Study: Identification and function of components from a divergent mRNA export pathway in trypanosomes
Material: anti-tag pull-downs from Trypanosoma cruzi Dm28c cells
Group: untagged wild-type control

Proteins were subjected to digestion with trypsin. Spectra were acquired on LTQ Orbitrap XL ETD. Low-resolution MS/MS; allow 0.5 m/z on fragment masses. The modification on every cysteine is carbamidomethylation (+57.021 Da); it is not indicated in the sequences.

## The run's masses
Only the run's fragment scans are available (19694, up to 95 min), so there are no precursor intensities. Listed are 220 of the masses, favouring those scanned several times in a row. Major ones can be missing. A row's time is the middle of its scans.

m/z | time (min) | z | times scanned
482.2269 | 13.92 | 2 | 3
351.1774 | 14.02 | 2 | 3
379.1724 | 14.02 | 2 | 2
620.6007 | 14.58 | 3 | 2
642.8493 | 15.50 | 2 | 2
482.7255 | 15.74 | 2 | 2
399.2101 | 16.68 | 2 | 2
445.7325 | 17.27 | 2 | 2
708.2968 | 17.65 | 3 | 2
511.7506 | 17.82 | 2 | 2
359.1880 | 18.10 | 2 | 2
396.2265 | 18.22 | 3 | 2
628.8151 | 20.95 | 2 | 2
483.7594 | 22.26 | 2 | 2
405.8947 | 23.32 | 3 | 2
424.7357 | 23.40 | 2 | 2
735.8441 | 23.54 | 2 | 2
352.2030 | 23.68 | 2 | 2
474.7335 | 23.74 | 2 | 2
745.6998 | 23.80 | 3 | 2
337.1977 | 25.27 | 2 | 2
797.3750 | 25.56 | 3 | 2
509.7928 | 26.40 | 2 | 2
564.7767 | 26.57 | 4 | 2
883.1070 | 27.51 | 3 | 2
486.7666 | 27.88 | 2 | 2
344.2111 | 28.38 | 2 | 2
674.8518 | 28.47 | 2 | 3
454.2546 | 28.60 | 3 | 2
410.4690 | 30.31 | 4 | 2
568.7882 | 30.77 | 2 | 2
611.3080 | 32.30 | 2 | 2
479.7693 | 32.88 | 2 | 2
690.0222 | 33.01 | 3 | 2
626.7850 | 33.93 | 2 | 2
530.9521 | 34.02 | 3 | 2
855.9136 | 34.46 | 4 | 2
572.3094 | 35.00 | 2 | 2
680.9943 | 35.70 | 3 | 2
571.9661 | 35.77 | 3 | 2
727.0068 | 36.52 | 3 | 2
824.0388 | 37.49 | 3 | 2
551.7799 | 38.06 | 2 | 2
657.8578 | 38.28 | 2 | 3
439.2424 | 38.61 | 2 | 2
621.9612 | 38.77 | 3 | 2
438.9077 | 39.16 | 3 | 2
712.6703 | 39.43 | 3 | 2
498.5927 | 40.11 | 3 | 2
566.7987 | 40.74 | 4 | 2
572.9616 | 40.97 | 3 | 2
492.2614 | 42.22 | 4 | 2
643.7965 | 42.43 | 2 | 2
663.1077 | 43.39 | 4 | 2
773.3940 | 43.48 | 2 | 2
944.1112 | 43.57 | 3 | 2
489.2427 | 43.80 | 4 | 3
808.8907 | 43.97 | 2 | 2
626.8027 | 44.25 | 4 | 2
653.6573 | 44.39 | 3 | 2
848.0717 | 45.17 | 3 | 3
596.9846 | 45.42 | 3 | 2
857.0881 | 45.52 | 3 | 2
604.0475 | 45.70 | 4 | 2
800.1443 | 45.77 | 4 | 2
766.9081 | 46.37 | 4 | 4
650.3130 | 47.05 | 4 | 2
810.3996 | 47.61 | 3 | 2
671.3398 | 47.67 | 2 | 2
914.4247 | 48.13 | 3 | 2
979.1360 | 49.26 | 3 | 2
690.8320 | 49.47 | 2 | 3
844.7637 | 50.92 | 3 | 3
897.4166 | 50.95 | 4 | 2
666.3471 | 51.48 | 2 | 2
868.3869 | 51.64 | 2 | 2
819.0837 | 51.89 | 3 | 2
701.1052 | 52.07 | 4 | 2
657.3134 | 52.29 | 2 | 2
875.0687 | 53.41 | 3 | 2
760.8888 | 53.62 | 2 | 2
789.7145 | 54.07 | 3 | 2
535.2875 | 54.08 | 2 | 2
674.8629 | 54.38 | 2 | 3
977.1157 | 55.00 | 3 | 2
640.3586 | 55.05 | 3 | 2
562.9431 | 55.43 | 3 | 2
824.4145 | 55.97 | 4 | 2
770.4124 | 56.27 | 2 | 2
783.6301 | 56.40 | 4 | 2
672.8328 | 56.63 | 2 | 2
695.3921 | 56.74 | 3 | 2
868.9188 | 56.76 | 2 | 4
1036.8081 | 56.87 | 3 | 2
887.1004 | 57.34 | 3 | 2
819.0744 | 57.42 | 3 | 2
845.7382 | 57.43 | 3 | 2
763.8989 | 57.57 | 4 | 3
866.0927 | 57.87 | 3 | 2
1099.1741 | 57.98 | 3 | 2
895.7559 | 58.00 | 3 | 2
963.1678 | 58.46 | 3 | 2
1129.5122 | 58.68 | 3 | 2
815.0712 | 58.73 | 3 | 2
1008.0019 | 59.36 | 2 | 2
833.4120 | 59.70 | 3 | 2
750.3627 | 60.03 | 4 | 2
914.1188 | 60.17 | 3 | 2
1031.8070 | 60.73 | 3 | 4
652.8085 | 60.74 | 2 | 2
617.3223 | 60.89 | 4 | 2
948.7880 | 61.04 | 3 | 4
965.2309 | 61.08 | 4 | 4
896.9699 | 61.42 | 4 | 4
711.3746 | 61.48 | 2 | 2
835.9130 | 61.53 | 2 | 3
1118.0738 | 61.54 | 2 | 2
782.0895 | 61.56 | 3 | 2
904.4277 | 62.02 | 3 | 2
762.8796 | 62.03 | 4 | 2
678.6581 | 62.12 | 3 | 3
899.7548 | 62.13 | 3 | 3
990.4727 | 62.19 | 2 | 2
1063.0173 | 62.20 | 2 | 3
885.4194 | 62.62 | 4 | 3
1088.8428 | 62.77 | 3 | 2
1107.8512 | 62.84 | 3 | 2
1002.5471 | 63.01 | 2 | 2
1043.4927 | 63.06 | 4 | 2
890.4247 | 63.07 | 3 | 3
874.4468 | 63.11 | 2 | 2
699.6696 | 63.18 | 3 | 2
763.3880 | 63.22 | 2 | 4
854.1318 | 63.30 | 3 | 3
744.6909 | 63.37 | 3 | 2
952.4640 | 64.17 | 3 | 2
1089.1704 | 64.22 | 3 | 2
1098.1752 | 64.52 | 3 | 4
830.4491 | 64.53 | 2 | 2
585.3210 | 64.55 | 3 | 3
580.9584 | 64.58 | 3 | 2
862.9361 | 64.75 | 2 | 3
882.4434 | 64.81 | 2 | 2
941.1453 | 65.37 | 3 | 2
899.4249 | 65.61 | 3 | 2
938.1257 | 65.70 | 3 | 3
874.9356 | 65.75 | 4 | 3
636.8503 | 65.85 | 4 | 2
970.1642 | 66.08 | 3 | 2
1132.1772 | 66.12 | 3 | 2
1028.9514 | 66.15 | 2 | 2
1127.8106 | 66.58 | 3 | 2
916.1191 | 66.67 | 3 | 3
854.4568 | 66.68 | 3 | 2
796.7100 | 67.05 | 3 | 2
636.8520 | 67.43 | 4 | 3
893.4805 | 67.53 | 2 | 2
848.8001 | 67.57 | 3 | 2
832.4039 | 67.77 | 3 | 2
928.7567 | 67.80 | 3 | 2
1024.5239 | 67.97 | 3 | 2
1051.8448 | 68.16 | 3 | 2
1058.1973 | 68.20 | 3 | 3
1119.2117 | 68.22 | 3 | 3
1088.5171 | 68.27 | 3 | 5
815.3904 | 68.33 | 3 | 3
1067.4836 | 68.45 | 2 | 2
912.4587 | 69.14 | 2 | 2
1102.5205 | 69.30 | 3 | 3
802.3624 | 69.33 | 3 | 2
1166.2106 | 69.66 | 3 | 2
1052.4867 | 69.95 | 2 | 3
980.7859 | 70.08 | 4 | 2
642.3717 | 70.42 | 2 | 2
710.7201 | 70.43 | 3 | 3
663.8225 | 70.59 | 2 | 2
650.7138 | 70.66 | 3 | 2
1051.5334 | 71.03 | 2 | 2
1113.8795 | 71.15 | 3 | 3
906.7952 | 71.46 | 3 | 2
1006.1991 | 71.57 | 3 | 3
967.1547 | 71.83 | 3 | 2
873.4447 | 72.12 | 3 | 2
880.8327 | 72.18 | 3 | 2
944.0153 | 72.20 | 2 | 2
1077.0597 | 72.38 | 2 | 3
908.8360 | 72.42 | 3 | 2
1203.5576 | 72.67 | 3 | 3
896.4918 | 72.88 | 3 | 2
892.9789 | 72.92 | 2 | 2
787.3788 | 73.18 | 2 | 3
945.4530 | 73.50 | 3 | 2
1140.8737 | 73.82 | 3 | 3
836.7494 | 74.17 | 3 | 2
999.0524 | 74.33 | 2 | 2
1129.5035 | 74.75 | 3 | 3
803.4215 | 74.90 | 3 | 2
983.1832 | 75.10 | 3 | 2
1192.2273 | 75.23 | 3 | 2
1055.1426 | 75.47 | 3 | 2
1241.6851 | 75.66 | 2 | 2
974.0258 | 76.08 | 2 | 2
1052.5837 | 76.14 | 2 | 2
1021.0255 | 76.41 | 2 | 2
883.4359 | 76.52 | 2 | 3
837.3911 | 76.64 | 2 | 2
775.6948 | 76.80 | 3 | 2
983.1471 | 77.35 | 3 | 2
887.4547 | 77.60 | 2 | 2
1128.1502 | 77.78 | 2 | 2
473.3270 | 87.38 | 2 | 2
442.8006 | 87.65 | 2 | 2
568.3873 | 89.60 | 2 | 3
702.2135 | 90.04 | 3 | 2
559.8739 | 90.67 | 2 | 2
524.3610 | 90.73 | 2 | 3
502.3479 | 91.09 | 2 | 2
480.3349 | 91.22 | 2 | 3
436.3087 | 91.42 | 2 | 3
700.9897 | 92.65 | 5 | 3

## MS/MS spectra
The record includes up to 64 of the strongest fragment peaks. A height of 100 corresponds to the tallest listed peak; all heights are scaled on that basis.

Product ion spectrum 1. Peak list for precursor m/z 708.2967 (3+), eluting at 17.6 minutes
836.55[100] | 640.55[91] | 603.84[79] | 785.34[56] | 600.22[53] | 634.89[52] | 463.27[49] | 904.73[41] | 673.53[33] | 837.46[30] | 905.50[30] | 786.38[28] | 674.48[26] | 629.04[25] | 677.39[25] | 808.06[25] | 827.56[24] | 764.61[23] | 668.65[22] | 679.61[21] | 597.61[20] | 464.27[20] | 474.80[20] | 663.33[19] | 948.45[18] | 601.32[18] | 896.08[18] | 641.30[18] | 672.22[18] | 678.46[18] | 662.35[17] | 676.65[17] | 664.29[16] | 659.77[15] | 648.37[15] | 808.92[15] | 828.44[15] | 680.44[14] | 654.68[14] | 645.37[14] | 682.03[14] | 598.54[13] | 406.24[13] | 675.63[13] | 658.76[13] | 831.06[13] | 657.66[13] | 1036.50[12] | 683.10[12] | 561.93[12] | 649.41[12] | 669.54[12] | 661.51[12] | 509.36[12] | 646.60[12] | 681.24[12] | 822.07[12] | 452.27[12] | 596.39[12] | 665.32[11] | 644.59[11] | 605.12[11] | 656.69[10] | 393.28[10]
Best candidate: GEQHGSSSGSSSSYGQHGSGSR
Reliability: 0.99
From: Hornerin (HRNR, Q86YZ3, Homo sapiens), a common contaminant
Explained peaks: 406.24 is y4; 463.27 is y5; 464.27 is y5 M+1; 561.93 is y11^2; 600.22 is y6; 601.32 is y6 M+1; 603.84 is y19^3; 677.39 is y14^2; 764.61 is y16^2; 785.34 is y8; 786.38 is y8 M+1; 808.06 is y17^2; 831.06 is b17^2; 836.55 is y18^2; 904.73 is y19^2; 948.45 is y9

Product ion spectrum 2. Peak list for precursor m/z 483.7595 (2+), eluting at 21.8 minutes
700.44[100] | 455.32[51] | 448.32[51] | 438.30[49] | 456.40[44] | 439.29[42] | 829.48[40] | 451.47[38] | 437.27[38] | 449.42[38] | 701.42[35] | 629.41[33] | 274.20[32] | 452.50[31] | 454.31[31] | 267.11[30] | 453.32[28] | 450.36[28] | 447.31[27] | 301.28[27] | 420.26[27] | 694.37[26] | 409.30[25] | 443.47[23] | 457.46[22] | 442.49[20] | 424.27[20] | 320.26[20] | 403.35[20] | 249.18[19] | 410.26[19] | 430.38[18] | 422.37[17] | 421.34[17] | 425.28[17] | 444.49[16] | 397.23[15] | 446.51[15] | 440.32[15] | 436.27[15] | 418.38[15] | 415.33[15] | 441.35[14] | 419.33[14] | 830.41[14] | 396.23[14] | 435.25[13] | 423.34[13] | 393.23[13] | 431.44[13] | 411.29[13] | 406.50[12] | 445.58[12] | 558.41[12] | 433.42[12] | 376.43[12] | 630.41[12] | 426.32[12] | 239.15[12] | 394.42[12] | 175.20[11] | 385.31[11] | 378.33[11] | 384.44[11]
Best candidate: HEAAQAIAR
Reliability: 0.99
From: Uncharacterized protein (C3747_55g118, A0A2V2WTN5)
Explained peaks: 175.20 is y1; 239.15 is a2; 249.18 is b2-18; 267.11 is b2; 320.26 is b3-18; 409.30 is b4; 415.33 is y8^2; 430.38 is y4; 558.41 is y5; 629.41 is y6; 630.41 is y6 M+1; 700.44 is y7; 701.42 is y7 M+1; 829.48 is y8; 830.41 is y8 M+1

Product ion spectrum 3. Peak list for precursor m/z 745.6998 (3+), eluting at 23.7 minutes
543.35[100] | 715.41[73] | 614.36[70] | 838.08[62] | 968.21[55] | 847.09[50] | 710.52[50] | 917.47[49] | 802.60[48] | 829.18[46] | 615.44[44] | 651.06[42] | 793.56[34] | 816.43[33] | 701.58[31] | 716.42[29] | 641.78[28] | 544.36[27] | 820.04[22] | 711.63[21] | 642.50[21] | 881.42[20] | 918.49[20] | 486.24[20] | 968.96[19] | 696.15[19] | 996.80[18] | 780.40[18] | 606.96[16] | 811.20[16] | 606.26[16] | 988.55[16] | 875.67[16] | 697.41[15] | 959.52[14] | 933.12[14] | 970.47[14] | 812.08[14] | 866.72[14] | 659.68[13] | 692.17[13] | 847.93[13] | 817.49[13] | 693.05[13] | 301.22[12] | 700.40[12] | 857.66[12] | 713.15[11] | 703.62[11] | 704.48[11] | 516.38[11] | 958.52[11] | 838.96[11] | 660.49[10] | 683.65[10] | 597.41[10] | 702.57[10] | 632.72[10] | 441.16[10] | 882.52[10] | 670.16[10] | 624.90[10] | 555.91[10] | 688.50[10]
Best candidate: KGAPQTSSSGGSTTATTTAGNAGPK
Reliability: 0.99
From: Uncharacterized protein (TCDM_08956, V5BFM4)
Explained peaks: 301.22 is y3; 486.24 is y5; 543.35 is y6; 544.36 is y6 M+1; 614.36 is y7; 651.06 is b15-18^2; 697.41 is y8-18; 701.58 is b16-18^2; 710.52 is b16^2; 715.41 is y8; 716.42 is y8 M+1; 802.60 is b18-18^2; 816.43 is y9; 817.49 is y9 M+1; 838.08 is b19-18^2; 847.09 is b19^2; 875.67 is b20^2; 917.47 is y10; 918.49 is y10 M+1; 958.52 is b11; 968.21 is b22^2; 970.47 is y11-18; 988.55 is y11

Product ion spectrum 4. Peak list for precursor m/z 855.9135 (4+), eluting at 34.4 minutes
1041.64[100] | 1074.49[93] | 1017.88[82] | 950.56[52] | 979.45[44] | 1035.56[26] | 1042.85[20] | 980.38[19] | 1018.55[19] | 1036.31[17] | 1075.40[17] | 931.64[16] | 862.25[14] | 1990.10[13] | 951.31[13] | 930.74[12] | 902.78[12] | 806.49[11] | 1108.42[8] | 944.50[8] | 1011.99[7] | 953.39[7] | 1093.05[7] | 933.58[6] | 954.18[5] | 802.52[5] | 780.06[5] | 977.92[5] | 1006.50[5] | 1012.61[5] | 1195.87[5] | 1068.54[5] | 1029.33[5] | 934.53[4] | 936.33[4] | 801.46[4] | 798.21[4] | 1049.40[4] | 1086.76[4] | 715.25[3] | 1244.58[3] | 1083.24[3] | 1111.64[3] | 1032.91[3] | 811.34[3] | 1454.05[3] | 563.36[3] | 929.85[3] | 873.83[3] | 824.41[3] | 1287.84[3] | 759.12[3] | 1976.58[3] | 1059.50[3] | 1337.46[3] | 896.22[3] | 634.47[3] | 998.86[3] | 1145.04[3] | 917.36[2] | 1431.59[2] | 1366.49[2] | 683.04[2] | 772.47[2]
Best candidate: VTVADSGSSNTTNLASKNDKPETAVANNAASEEK
Reliability: 0.90
From: Present in the outer mitochondrial membrane proteome 22 (C4B63_9g383, A0A2V2VUD0)
Explained peaks: 563.36 is y5; 634.47 is y6; 780.06 is y15^2; 862.25 is y8; 933.58 is y9; 934.53 is y9 M+1; 950.56 is y28^3; 979.45 is y29^3; 1017.88 is y30^3; 1036.31 is b21-17^2; 1041.64 is y31^3; 1074.49 is y32^3; 1244.58 is b25^2; 1337.46 is b27^2

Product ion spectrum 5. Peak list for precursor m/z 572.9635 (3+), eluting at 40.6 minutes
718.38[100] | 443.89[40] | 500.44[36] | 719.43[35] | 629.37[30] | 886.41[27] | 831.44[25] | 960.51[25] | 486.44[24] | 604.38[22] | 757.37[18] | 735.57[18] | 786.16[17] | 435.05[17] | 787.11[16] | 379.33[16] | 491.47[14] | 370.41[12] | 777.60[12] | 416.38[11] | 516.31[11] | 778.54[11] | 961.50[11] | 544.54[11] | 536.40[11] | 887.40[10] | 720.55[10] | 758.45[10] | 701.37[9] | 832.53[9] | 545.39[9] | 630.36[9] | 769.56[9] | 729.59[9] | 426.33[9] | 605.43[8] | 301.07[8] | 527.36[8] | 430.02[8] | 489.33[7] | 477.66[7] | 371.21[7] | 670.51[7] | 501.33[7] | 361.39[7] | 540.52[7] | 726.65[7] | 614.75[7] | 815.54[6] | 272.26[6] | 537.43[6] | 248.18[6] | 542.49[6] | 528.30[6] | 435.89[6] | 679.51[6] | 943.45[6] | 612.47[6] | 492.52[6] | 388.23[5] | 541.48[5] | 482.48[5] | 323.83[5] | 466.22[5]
Best candidate: SGDKQLQELNDQLTK
Reliability: 0.99
From: C2 domain-containing protein (TCDM_11424, V5B4V3)
Explained peaks: 248.18 is y2; 361.39 is y3; 370.41 is b7-18^2; 379.33 is b7^2; 388.23 is b4; 416.38 is y7^2; 443.89 is b8^2; 489.33 is y4; 491.47 is b9-18^2; 500.44 is b9^2; 516.31 is b5; 604.38 is y5; 605.43 is y5 M+1; 614.75 is b11^2; 629.37 is b6; 630.36 is b6 M+1; 701.37 is y6-17; 718.38 is y6; 719.43 is y6 M+1; 729.59 is y12^2; 735.57 is b13^2; 757.37 is b7; 758.45 is b7 M+1; 786.16 is b14^2; 815.54 is y14^2; 831.44 is y7; 832.53 is y7 M+1; 886.41 is b8; 887.40 is b8 M+1; 943.45 is y8-17; 960.51 is y8; 961.50 is y8 M+1

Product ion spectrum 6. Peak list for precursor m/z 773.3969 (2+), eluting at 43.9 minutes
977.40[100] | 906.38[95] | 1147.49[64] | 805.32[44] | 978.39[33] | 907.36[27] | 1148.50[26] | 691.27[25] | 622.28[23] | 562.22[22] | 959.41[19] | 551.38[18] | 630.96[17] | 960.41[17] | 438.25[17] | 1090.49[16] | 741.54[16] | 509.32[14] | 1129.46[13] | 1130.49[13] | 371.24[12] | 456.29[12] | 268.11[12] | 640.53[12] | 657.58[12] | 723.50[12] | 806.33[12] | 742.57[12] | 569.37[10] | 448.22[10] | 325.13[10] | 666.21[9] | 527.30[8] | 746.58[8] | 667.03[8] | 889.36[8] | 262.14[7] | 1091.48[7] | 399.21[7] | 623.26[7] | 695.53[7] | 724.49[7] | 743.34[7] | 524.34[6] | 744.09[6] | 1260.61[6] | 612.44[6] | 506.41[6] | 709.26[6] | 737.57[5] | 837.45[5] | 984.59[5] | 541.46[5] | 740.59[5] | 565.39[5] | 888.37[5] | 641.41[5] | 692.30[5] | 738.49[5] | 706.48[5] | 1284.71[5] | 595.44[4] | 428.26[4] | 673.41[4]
Best candidate: LTAIGLATNENGESR
Reliability: 0.99
From: Polyadenylate-binding protein (TCDM_00069, V5DUJ1)
Explained peaks: 262.14 is y2; 268.11 is b3-18; 371.24 is a4; 399.21 is b4; 428.26 is a5; 438.25 is b5-18; 448.22 is y4; 456.29 is b5; 541.46 is a6; 551.38 is b6-18; 562.22 is y5; 569.37 is b6; 612.44 is a7; 630.96 is y12^2; 640.53 is b7; 641.41 is b7 M+1; 673.41 is y6-18; 691.27 is y6; 692.30 is y6 M+1; 723.50 is b8-18; 724.49 is b8-18 M+1; 741.54 is b8; 805.32 is y7; 806.33 is y7 M+1; 837.45 is b9-18; 888.37 is y8-18; 889.36 is y8-17; 906.38 is y8; 907.36 is y8 M+1; 959.41 is y9-18; 977.40 is y9; 978.39 is y9 M+1; 984.59 is b10; 1090.49 is y10; 1091.48 is y10 M+1; 1129.46 is y11-18; 1147.49 is y11; 1148.50 is y11 M+1; 1260.61 is y12; 1284.71 is b13

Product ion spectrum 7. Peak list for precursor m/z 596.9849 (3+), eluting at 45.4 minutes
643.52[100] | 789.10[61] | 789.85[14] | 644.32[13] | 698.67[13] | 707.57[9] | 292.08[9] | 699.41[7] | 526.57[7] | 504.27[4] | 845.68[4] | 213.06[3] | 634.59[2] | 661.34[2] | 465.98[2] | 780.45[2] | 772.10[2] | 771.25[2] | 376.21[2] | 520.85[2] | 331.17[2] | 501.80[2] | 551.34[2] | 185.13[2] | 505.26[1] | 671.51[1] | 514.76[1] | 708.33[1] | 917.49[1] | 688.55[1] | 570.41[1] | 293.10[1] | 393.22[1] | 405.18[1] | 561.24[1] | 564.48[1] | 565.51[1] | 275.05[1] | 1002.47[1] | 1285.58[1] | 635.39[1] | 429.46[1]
Best candidate: VLYQPSVNNLSHVYR
Reliability: 0.99
From: Prohibitin (TCDM_03718, V5DJR3)
Explained peaks: 213.06 is b2; 504.27 is b4; 505.26 is b4 M+1; 526.57 is y13^3; 634.59 is y11-18^2; 643.52 is y11^2; 661.34 is y5; 698.67 is y12-18^2 or y12-17^2; 707.57 is y12^2; 789.10 is y13^2; 845.68 is y14^2; 1002.47 is y8

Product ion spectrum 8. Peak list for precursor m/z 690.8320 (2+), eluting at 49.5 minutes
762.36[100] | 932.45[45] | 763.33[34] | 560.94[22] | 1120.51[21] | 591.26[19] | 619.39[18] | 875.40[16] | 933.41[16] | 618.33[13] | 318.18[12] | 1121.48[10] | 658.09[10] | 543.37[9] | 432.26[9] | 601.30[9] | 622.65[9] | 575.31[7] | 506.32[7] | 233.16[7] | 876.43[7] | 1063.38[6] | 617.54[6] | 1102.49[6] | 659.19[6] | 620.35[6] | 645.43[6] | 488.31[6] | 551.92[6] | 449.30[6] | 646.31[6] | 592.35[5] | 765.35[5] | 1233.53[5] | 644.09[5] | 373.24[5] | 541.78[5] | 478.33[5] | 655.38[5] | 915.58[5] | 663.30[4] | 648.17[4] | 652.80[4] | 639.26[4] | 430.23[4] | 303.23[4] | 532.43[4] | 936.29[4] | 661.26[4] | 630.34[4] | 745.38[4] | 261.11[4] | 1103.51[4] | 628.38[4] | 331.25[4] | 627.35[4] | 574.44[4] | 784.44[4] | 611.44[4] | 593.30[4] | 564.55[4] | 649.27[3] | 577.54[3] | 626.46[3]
Best candidate: FLGMGISGGEEGAR
Reliability: 0.99
From: 6-phosphogluconate dehydrogenase, decarboxylating (TCDM_00158, V5C2V4)
Explained peaks: 233.16 is a2; 261.11 is b2; 303.23 is y3; 318.18 is b3; 432.26 is y4; 449.30 is b4; 478.33 is a5; 488.31 is b5-18; 506.32 is b5; 560.94 is y12^2; 591.26 is a6; 601.30 is b6-18 or y6-17; 618.33 is y6; 619.39 is b6; 620.35 is b6 M+1; 762.36 is y8; 875.40 is y9; 876.43 is y9 M+1; 932.45 is y10; 933.41 is y10 M+1; 1102.49 is y12-18; 1120.51 is y12; 1121.48 is y12 M+1; 1233.53 is y13

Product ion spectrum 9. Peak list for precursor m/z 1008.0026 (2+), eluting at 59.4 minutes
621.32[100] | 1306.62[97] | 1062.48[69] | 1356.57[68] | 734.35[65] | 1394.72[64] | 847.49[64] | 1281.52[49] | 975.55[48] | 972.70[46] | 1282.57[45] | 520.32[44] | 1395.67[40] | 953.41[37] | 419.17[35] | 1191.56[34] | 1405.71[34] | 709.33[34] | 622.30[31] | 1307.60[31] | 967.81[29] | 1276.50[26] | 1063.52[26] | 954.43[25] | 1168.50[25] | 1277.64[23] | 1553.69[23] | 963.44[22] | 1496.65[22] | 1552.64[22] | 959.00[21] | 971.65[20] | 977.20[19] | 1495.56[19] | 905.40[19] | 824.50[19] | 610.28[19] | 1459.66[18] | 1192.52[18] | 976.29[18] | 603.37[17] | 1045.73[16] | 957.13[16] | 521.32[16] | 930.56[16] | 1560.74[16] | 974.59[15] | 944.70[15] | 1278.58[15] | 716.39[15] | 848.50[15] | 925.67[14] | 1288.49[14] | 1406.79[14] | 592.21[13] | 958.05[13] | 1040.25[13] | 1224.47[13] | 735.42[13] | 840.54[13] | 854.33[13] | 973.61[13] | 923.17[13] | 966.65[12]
Best candidate: AVEYFVDESQLLTTGTNK
Reliability: 0.99
From: Cilia- and flagella-associated protein 52 (TCDM_07459, V5BIZ5)
Explained peaks: 419.17 is y4; 520.32 is y5; 521.32 is y5 M+1; 592.21 is b5-18; 603.37 is y6-18; 610.28 is b5; 621.32 is y6; 622.30 is y6 M+1; 709.33 is b6; 716.39 is y7-18; 734.35 is y7; 735.42 is y7 M+1; 824.50 is b7; 847.49 is y8; 848.50 is y8 M+1; 923.17 is y16^2; 953.41 is b8; 954.43 is b8 M+1; 972.70 is y17^2; 975.55 is y9; 1062.48 is y10; 1063.52 is y10 M+1; 1168.50 is b10; 1191.56 is y11; 1192.52 is y11 M+1; 1281.52 is b11; 1282.57 is b11 M+1; 1306.62 is y12; 1307.60 is y12 M+1; 1394.72 is b12; 1395.67 is b12 M+1; 1405.71 is y13; 1406.79 is y13 M+1; 1552.64 is y14; 1553.69 is y14 M+1

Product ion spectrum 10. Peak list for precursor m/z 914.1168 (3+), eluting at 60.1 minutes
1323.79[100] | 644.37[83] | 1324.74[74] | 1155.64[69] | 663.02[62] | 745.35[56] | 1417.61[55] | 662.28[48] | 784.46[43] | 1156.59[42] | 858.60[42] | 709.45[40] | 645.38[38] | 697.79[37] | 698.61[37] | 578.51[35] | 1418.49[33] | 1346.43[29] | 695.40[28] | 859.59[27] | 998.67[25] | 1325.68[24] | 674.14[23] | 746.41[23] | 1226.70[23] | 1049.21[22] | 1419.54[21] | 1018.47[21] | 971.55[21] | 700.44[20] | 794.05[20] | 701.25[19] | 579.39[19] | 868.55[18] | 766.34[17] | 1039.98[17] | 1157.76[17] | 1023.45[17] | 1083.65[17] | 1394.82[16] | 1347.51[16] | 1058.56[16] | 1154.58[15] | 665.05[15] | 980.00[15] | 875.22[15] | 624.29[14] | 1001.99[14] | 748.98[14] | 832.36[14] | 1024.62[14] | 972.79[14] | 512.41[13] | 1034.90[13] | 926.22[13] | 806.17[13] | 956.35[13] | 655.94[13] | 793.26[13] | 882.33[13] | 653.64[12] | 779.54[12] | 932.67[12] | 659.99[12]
Best candidate: SGHGSGFMADAGDGVAPAPSLLTPLTTGR
Reliability: 0.90
From: a variant or close relative of N-terminal region of Chorein, a TM vesicle-mediated sorter family protein (C3747_6g529, A0A2V2XI44)
Explained peaks: 578.51 is y11^2; 624.29 is b14^2; 644.37 is y6; 645.38 is y6 M+1; 697.79 is y14^2; 700.44 is b16-18^2; 709.45 is b16^2; 745.35 is y7; 746.41 is y7 M+1; 748.98 is b17-18^2; 784.46 is b18-18^2; 793.26 is b18^2; 832.36 is b9; 858.60 is y8; 859.59 is y8 M+1; 971.55 is y9; 998.67 is b22^2; 1018.47 is b11; 1039.98 is b23-18^2; 1049.21 is b23^2; 1058.56 is y10; 1155.64 is y11; 1156.59 is y11 M+1; 1226.70 is y12; 1323.79 is y13; 1324.74 is y13 M+1; 1394.82 is y14; 1417.61 is b16; 1418.49 is b16 M+1

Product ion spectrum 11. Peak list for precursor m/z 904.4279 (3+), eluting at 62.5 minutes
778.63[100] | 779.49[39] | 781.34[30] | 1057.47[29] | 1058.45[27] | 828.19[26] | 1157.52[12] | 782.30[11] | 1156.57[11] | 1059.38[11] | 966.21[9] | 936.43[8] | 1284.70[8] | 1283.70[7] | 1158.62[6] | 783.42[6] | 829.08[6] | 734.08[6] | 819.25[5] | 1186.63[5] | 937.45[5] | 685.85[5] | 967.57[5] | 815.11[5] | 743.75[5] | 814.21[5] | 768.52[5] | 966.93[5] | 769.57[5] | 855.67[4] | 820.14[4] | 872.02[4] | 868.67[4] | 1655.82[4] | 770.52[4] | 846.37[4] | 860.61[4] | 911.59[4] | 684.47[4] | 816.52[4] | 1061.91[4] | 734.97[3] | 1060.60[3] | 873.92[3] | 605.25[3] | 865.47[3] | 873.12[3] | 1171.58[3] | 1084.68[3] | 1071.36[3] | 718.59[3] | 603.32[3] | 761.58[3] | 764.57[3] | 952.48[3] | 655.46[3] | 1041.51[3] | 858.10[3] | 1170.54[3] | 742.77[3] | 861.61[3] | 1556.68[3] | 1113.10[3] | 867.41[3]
Best candidate: (+26)-AYHEQLSVSEISNAVFEPASMM(ox)TK
Reliability: 0.45
Other possibilities: (+26)-AYHEQLSVSEISNAVFEPASM(ox)MTK (0.40)
From: Tubulin alpha chain (Q27352)
Explained peaks (best match): 655.46 is b5; 684.47 is y6; 685.85 is b12^2; 768.52 is b6; 778.63 is b14^2; 781.34 is y7; 782.30 is y7 M+1; 828.19 is b15^2; 936.43 is b8-18; 966.21 is b17^2; 1041.51 is b9; 1057.47 is y9; 1156.57 is y10; 1157.52 is y21^2; 1170.54 is b10; 1283.70 is b11

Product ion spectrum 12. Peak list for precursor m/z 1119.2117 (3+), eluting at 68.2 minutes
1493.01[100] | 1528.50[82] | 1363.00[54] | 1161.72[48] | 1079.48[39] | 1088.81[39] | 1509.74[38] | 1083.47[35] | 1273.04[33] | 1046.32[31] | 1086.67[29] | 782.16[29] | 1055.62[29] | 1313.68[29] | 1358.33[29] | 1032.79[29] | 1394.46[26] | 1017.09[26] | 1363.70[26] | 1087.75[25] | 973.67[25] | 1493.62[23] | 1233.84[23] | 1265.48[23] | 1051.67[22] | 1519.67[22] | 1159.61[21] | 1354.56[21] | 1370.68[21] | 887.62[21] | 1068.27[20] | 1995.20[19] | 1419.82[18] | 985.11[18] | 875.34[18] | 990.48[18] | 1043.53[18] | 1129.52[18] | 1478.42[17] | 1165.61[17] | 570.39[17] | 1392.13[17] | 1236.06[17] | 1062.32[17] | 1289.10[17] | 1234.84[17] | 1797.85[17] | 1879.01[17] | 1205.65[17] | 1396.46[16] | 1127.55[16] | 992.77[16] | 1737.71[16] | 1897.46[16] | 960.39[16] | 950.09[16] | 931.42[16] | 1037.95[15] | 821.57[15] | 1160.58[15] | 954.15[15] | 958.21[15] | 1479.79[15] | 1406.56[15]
Best candidate: NGVTVVAEGANM(ox)PTTTDATM(ox)EFINAGVLFAPGK
Reliability: 0.90
From: Glutamate dehydrogenase (C4B63_57g131, O61083)
Explained peaks: 570.39 is b6; 973.67 is y10; 1062.32 is b21^2; 1086.67 is y11; 1087.75 is y11 M+1; 1159.61 is b12; 1160.58 is b12 M+1; 1233.84 is y12; 1234.84 is y12 M+1; 1265.48 is y24^2; 1358.33 is y26^2; 1363.00 is b27^2 or y13; 1493.01 is y29^2 or b29^2; 1509.74 is y14; 1528.50 is b30^2

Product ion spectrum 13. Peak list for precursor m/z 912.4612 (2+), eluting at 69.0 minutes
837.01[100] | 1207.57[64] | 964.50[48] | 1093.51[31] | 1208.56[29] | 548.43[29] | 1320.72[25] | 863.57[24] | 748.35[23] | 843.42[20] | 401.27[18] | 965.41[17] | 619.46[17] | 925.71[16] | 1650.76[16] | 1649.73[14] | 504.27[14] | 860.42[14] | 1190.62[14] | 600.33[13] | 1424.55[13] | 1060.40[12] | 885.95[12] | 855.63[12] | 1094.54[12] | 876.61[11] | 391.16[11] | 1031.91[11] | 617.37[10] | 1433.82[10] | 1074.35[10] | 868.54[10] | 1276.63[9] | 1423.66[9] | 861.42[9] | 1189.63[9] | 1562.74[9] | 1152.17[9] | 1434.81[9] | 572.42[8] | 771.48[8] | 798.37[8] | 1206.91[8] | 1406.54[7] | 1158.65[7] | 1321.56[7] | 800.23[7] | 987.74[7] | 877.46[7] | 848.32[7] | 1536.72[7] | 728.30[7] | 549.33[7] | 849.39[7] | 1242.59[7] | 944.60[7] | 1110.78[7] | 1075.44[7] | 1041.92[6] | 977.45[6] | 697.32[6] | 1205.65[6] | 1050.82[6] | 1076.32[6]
Best candidate: NFELLNETDEAFLIR
Reliability: 0.99
From: Methyltransferase type 11 domain-containing protein (TCDM_07419, V5AUM3)
Explained peaks: 391.16 is b3; 401.27 is y3; 504.27 is b4; 548.43 is y4; 549.33 is y4 M+1; 600.33 is b5-17; 617.37 is b5; 619.46 is y5; 748.35 is y6; 843.42 is b7-17; 855.63 is y14^2; 860.42 is b7; 861.42 is b7 M+1; 863.57 is y7; 964.50 is y8; 965.41 is y8 M+1; 1093.51 is y9; 1094.54 is y9 M+1; 1189.63 is y10-18; 1190.62 is y10-17; 1205.65 is b10; 1207.57 is y10; 1208.56 is y10 M+1; 1276.63 is b11; 1320.72 is y11; 1321.56 is y11 M+1; 1406.54 is b12-17; 1423.66 is b12; 1433.82 is y12; 1434.81 is y12 M+1; 1536.72 is b13; 1562.74 is y13; 1649.73 is b14; 1650.76 is b14 M+1

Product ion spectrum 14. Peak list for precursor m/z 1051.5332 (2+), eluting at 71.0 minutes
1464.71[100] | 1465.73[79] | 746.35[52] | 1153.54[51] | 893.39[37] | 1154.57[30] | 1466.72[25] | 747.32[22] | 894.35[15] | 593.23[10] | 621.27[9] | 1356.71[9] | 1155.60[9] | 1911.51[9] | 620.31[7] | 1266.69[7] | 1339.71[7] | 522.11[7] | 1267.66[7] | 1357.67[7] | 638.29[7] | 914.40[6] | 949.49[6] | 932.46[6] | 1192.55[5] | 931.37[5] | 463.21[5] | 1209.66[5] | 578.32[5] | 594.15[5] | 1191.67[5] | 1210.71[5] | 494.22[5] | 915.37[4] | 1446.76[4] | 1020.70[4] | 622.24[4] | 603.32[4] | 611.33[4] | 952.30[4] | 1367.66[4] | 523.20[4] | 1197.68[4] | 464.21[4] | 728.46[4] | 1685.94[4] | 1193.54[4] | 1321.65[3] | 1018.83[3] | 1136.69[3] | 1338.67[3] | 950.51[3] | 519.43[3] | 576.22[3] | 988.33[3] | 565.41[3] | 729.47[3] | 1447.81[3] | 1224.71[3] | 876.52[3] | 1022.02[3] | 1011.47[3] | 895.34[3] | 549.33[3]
Best candidate: FGVNGYPTILFFPADSQTK
Reliability: 0.90
From: protein disulfide-isomerase (TCDM_14523, V5DR98)
Explained peaks: 463.21 is y4; 578.32 is y5; 620.31 is b6-18; 621.27 is b6-17; 622.24 is b6-17 M+1; 638.29 is b6; 746.35 is y7; 747.32 is y7 M+1; 893.39 is y8; 894.35 is y8 M+1; 931.37 is b9-18; 932.46 is b9-17; 949.49 is b9; 950.51 is b9 M+1; 1153.54 is y10; 1154.57 is y10 M+1; 1191.67 is b11-18; 1192.55 is b11-17; 1193.54 is b11-17 M+1; 1209.66 is b11; 1210.71 is b11 M+1; 1266.69 is y11; 1267.66 is y11 M+1; 1338.67 is b12-18; 1339.71 is b12-17; 1356.71 is b12; 1357.67 is b12 M+1; 1367.66 is y12; 1446.76 is y13-18; 1464.71 is y13; 1465.73 is y13 M+1

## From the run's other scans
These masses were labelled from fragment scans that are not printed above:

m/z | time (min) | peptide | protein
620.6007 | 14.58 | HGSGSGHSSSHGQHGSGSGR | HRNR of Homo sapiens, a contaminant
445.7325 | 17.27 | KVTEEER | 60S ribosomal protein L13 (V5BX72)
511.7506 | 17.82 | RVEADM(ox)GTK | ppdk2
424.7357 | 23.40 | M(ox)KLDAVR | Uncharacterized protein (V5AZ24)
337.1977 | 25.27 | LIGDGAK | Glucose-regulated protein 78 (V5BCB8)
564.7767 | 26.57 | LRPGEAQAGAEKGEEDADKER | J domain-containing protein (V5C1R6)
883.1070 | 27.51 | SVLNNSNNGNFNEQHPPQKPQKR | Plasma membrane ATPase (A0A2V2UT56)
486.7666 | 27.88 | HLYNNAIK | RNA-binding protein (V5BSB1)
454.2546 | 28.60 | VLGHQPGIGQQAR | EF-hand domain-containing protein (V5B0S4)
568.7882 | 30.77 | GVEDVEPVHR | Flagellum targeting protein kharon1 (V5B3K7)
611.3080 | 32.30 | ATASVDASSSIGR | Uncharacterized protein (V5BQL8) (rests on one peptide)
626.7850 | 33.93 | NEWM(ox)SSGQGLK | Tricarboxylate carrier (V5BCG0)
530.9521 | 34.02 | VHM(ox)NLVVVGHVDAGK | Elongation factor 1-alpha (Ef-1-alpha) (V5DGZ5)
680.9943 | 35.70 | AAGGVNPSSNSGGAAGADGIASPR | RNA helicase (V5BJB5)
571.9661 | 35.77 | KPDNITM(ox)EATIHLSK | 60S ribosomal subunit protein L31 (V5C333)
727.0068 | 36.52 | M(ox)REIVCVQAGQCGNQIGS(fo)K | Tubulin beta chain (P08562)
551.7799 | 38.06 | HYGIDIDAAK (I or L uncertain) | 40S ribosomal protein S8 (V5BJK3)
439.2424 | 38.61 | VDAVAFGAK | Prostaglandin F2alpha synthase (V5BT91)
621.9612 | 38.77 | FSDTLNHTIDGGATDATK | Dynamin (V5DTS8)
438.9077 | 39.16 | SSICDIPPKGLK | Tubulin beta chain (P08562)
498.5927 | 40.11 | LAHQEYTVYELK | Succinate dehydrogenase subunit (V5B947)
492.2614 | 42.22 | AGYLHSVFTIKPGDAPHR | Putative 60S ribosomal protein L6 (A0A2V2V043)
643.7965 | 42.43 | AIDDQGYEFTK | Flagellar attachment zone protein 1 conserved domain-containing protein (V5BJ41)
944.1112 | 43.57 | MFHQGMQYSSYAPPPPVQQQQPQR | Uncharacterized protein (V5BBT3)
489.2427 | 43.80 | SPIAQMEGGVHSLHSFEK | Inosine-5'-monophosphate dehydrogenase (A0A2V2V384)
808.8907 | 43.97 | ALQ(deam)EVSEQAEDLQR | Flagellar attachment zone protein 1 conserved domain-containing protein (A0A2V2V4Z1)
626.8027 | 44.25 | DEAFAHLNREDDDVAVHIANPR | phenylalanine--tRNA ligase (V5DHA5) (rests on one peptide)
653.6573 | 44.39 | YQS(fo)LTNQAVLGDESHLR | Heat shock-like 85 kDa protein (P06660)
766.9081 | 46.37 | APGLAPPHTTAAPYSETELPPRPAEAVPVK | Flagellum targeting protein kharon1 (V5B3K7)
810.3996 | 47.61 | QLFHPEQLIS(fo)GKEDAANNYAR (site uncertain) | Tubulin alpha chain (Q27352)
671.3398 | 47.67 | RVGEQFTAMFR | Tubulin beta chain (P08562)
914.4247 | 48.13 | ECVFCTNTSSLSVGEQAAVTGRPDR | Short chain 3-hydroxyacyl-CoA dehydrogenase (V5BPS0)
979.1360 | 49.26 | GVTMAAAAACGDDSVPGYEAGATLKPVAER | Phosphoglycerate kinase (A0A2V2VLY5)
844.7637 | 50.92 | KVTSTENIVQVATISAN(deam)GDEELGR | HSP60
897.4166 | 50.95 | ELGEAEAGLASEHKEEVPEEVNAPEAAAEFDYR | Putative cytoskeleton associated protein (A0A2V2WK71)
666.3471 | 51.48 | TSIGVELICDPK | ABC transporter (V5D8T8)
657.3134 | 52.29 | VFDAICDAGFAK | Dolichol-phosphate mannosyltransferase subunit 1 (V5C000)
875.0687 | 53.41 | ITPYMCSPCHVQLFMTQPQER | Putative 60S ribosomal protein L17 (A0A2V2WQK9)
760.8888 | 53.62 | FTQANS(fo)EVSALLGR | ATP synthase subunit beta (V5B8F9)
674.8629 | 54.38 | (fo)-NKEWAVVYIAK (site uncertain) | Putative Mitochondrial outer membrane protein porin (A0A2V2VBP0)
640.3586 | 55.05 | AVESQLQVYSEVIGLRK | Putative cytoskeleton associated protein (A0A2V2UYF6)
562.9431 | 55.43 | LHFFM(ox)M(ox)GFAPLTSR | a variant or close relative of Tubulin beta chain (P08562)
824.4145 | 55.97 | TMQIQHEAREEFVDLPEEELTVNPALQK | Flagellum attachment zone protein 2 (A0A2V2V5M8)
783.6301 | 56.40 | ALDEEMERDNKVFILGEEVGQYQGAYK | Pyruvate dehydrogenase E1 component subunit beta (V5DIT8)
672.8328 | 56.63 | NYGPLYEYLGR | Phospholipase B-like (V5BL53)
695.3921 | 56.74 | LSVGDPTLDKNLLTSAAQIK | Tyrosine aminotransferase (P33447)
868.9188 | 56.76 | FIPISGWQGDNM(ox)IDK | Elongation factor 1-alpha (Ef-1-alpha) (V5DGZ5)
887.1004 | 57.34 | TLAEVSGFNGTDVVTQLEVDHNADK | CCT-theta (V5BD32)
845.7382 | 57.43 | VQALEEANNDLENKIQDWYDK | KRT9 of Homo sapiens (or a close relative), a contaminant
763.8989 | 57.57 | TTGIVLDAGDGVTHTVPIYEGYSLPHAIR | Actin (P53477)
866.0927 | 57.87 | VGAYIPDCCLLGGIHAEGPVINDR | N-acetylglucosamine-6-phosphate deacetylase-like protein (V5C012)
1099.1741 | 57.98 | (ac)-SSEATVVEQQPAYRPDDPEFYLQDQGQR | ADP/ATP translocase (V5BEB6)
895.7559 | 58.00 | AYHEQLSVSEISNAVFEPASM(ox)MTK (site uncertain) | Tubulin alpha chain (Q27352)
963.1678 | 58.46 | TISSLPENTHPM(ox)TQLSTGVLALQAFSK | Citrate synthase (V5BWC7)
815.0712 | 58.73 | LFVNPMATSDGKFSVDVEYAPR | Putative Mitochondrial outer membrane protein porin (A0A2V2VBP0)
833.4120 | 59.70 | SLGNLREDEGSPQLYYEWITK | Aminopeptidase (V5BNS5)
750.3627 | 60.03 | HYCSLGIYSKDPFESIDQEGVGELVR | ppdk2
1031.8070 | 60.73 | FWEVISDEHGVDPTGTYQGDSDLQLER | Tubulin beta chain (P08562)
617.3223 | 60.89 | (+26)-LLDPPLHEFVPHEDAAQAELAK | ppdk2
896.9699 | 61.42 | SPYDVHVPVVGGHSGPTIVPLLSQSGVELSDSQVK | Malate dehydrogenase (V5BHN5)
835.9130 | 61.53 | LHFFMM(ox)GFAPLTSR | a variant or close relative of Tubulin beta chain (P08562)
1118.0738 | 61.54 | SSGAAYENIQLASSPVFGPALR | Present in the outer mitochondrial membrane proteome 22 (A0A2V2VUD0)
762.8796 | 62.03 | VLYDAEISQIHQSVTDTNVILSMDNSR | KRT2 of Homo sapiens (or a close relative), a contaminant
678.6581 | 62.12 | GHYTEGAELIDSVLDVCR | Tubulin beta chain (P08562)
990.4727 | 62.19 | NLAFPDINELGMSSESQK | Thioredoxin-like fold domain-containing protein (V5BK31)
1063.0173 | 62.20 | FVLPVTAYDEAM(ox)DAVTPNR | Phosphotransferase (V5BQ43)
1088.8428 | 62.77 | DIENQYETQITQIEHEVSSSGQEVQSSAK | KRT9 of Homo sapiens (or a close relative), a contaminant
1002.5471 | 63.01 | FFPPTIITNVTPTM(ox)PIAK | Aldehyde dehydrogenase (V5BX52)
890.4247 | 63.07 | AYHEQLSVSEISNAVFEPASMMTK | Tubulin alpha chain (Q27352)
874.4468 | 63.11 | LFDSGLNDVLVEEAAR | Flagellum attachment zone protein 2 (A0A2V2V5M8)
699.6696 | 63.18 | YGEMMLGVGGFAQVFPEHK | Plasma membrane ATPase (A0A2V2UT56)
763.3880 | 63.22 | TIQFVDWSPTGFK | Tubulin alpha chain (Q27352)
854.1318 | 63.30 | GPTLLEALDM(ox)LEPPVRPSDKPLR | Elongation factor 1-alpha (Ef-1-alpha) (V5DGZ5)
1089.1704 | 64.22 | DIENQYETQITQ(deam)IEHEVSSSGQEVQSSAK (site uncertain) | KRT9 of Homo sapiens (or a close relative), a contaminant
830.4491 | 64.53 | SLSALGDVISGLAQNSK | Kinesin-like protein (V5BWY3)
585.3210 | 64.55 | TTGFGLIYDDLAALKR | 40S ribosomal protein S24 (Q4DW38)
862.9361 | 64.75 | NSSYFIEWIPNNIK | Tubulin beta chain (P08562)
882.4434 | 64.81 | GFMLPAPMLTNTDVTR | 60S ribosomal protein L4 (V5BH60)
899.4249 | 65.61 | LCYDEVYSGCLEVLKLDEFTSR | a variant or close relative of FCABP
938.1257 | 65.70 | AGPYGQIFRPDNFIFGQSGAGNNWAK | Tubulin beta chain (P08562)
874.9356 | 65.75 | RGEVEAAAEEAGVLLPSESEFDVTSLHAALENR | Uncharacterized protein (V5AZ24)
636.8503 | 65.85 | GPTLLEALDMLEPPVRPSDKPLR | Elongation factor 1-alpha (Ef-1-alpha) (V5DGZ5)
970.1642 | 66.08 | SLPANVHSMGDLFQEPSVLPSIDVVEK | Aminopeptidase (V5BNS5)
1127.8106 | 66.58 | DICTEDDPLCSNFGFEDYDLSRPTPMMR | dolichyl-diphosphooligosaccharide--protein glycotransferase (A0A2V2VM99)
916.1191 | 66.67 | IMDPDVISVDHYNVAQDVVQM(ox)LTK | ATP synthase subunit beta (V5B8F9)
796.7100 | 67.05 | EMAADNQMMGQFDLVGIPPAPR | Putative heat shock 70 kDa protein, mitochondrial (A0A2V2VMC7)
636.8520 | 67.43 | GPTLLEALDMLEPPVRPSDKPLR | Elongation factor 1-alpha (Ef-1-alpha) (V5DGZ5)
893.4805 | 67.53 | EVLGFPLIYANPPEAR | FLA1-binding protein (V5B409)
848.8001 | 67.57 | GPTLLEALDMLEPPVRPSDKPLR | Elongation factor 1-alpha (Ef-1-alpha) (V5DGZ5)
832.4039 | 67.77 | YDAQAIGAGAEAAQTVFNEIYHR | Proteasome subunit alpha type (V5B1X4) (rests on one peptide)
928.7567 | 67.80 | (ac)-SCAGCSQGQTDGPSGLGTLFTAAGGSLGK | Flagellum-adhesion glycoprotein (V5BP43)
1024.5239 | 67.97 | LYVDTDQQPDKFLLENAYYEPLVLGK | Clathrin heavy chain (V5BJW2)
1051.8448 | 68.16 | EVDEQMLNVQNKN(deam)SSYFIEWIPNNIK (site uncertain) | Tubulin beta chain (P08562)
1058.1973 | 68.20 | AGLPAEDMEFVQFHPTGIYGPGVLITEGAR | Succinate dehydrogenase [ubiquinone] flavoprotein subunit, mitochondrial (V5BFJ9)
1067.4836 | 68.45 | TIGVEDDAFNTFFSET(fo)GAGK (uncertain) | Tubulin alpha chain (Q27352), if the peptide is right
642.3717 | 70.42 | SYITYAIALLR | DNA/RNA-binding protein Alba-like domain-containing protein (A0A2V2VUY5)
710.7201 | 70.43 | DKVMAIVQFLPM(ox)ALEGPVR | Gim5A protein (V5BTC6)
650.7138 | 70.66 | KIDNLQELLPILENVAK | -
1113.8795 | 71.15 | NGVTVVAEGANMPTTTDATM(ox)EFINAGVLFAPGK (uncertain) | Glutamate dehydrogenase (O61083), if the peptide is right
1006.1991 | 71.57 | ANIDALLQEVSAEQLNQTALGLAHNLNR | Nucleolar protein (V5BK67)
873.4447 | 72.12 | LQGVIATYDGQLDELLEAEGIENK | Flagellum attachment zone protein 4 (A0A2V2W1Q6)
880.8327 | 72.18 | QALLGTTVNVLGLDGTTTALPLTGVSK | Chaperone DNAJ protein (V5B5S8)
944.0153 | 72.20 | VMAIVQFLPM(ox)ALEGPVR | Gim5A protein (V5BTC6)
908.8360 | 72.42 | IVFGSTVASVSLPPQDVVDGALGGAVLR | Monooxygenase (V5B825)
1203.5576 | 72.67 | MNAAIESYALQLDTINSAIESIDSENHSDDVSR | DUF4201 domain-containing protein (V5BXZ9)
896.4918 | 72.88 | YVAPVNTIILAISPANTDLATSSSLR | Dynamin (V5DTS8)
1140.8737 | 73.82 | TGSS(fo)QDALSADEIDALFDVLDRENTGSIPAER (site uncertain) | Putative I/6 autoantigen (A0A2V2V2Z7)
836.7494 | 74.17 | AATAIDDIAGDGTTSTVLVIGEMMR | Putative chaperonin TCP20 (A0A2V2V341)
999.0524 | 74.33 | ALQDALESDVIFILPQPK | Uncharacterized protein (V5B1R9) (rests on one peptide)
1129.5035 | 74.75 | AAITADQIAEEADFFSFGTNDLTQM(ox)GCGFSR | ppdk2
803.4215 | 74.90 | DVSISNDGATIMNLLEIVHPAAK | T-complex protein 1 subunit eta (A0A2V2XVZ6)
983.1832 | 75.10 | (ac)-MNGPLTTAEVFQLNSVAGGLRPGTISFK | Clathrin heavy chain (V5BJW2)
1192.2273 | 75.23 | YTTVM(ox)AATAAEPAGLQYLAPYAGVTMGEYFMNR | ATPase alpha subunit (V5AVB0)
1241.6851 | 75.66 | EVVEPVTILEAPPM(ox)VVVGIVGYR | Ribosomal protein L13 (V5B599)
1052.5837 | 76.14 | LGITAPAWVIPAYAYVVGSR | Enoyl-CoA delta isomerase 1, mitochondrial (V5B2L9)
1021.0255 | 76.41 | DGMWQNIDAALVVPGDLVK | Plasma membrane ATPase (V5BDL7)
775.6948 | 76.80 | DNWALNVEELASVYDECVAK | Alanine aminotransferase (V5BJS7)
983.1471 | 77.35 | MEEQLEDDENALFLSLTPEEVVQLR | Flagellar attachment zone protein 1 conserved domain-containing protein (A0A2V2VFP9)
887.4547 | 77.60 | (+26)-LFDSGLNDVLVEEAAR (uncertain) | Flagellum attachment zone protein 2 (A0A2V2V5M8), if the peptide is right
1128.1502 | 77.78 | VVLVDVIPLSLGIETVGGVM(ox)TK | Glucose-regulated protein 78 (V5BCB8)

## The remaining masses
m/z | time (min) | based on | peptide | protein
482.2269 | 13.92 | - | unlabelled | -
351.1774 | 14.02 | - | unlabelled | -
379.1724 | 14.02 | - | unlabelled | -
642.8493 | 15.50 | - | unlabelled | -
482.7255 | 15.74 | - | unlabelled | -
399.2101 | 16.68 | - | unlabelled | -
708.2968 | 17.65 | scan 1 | GEQHGSSSGSSSSYGQHGSGSR | HRNR of Homo sapiens, a contaminant
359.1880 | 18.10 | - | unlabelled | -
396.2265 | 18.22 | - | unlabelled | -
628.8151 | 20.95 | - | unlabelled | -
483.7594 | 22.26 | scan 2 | HEAAQAIAR | Uncharacterized protein (A0A2V2WTN5)
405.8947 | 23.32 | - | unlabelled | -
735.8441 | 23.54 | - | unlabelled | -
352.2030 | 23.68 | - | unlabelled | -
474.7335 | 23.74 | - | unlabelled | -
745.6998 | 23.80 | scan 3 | KGAPQTSSSGGSTTATTTAGNAGPK | Uncharacterized protein (V5BFM4)
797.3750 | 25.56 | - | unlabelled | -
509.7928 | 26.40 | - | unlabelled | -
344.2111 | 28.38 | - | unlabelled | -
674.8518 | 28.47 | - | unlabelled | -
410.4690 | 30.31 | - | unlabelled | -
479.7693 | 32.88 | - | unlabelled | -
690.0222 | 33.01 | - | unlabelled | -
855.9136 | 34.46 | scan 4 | VTVADSGSSNTTNLASKNDKPETAVANNAASEEK | Present in the outer mitochondrial membrane proteome 22 (A0A2V2VUD0)
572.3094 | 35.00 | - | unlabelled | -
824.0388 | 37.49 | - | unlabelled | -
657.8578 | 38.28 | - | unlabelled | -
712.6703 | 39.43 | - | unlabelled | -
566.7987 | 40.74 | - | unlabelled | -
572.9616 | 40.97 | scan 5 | SGDKQLQELNDQLTK | C2 domain-containing protein (V5B4V3)
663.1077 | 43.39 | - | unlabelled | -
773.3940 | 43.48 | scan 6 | LTAIGLATNENGESR | Polyadenylate-binding protein (V5DUJ1)
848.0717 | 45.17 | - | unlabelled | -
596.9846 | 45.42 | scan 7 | VLYQPSVNNLSHVYR | Prohibitin (V5DJR3)
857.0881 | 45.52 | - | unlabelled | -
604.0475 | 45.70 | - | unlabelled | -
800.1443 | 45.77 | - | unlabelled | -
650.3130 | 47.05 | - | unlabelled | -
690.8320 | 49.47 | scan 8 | FLGMGISGGEEGAR | 6-phosphogluconate dehydrogenase, decarboxylating (V5C2V4)
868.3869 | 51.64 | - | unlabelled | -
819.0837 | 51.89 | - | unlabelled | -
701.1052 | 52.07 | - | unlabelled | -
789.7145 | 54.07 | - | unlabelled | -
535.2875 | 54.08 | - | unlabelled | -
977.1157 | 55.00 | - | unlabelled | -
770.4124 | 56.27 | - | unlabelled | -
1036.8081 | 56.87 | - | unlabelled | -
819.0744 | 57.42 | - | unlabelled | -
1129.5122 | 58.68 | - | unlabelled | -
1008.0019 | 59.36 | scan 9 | AVEYFVDESQLLTTGTNK | Cilia- and flagella-associated protein 52 (V5BIZ5)
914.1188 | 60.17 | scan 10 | SGHGSGFMADAGDGVAPAPSLLTPLTTGR | a variant or close relative of N-terminal region of Chorein, a TM vesicle-mediated sorter family protein (A0A2V2XI44)
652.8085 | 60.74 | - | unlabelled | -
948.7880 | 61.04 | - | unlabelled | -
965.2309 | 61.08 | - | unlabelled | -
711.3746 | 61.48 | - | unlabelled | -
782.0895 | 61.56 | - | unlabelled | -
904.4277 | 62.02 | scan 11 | (+26)-AYHEQLSVSEISNAVFEPASMM(ox)TK (site uncertain) | Tubulin alpha chain (Q27352)
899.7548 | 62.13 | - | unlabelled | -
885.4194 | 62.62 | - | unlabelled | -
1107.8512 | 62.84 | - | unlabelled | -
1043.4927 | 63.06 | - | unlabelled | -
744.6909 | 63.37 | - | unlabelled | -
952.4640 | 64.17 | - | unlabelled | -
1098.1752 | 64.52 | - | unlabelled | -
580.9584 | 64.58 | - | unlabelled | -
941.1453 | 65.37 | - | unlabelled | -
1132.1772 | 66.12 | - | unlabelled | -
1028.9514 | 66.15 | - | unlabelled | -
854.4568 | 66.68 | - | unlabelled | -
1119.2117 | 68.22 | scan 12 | NGVTVVAEGANM(ox)PTTTDATM(ox)EFINAGVLFAPGK | Glutamate dehydrogenase (O61083)
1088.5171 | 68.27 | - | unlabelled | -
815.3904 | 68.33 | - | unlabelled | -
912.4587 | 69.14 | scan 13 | NFELLNETDEAFLIR | Methyltransferase type 11 domain-containing protein (V5AUM3)
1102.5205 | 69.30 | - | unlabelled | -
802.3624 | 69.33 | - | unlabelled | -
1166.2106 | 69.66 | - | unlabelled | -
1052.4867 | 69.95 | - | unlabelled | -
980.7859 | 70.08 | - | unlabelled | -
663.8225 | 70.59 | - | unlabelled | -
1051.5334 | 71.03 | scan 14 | FGVNGYPTILFFPADSQTK | protein disulfide-isomerase (V5DR98)
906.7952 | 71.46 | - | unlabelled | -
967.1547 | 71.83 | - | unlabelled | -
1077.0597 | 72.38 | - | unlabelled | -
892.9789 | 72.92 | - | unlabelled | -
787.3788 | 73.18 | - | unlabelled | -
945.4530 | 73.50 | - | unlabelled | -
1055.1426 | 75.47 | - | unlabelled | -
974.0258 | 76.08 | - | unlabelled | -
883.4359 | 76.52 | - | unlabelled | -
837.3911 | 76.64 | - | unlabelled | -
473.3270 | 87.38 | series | probably a PEG-type polymer or detergent, in a series with steps of C2H4O | -
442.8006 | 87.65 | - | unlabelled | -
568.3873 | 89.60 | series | probably a PEG-type polymer or detergent, in a series with steps of C2H4O | -
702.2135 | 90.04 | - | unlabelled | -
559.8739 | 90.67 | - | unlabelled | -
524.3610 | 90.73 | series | probably a PEG-type polymer or detergent, in a series with steps of C2H4O | -
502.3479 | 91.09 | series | probably a PEG-type polymer or detergent, in a series with steps of C2H4O | -
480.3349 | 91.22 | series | probably a PEG-type polymer or detergent, in a series with steps of C2H4O | -
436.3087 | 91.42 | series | probably a PEG-type polymer or detergent, in a series with steps of C2H4O | -
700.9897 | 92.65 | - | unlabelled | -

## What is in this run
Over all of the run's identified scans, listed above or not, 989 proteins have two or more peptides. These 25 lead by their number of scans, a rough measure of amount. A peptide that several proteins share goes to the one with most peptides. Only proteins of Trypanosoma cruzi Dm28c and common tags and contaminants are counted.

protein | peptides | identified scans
Tubulin beta chain (P08562) | 44 | 240
Pyruvate, phosphate dikinase (ppdk2, Q9GN79) | 81 | 236
C2 domain-containing protein (TCDM_11424, V5B4V3) | 97 | 186
Flagellum attachment zone protein 2 (C4B63_41g229, A0A2V2V5M8) | 89 | 182
Tubulin alpha chain (Q27352) | 34 | 149
Elongation factor 1-alpha (Ef-1-alpha) (TCDM_04654, V5DGZ5) | 40 | 132
Keratin, type II cytoskeletal 1 (KRT1, P04264, Homo sapiens), a common contaminant | 55 | 101
Flagellar attachment zone protein 1 conserved domain-containing protein (C4B63_49g71, A0A2V2V4Z1) | 64 | 95
Chaperonin HSP60, mitochondrial (HSP60, Q95046) | 45 | 92
Keratin, type I cytoskeletal 9 (KRT9, P35527, Homo sapiens), a common contaminant | 42 | 84
Putative heat shock protein 70 (Hsp70) (C4B63_133g58, A0A2V2UPX3) | 44 | 80
N-terminal region of Chorein, a TM vesicle-mediated sorter family protein (C3747_6g529, A0A2V2XI44) | 74 | 79
Keratin, type I cytoskeletal 10 (KRT10, P13645, Homo sapiens), a common contaminant | 46 | 75
Heat shock-like 85 kDa protein (P06660) | 46 | 71
Putative elongation factor 2 (C4B63_13g152, A0A2V2VV12) | 44 | 70
Cytoskeleton-associated protein CAP5.5 (TCDM_05540, V5DES7) | 42 | 65
Putative Flagellar attachment zone protein 1 (C4B63_20g302, A0A2V2VHR4) | 48 | 63
Putative retrotransposon hot spot (RHS) protein (C4B63_403g6, A0A2V2UFS7) | 47 | 63
Uncharacterized protein (C4B63_251g12, A0A2V2UPB6) | 29 | 60
Phosphotransferase (TCDM_04644, V5BQ43) | 27 | 59
Putative Mitochondrial outer membrane protein porin (C4B63_34g297, A0A2V2VBP0) | 28 | 58
Keratin, type II cytoskeletal 2 epidermal (KRT2, P35908, Homo sapiens), a common contaminant | 41 | 55
ATP synthase subunit beta (TCDM_08090, V5B8F9) | 25 | 54
Putative retrotransposon hot spot (RHS) protein (C4B63_24g365, A0A2V2VEA7) | 39 | 53
Plasma membrane ATPase (C4B63_97g36, A0A2V2UT56) | 35 | 53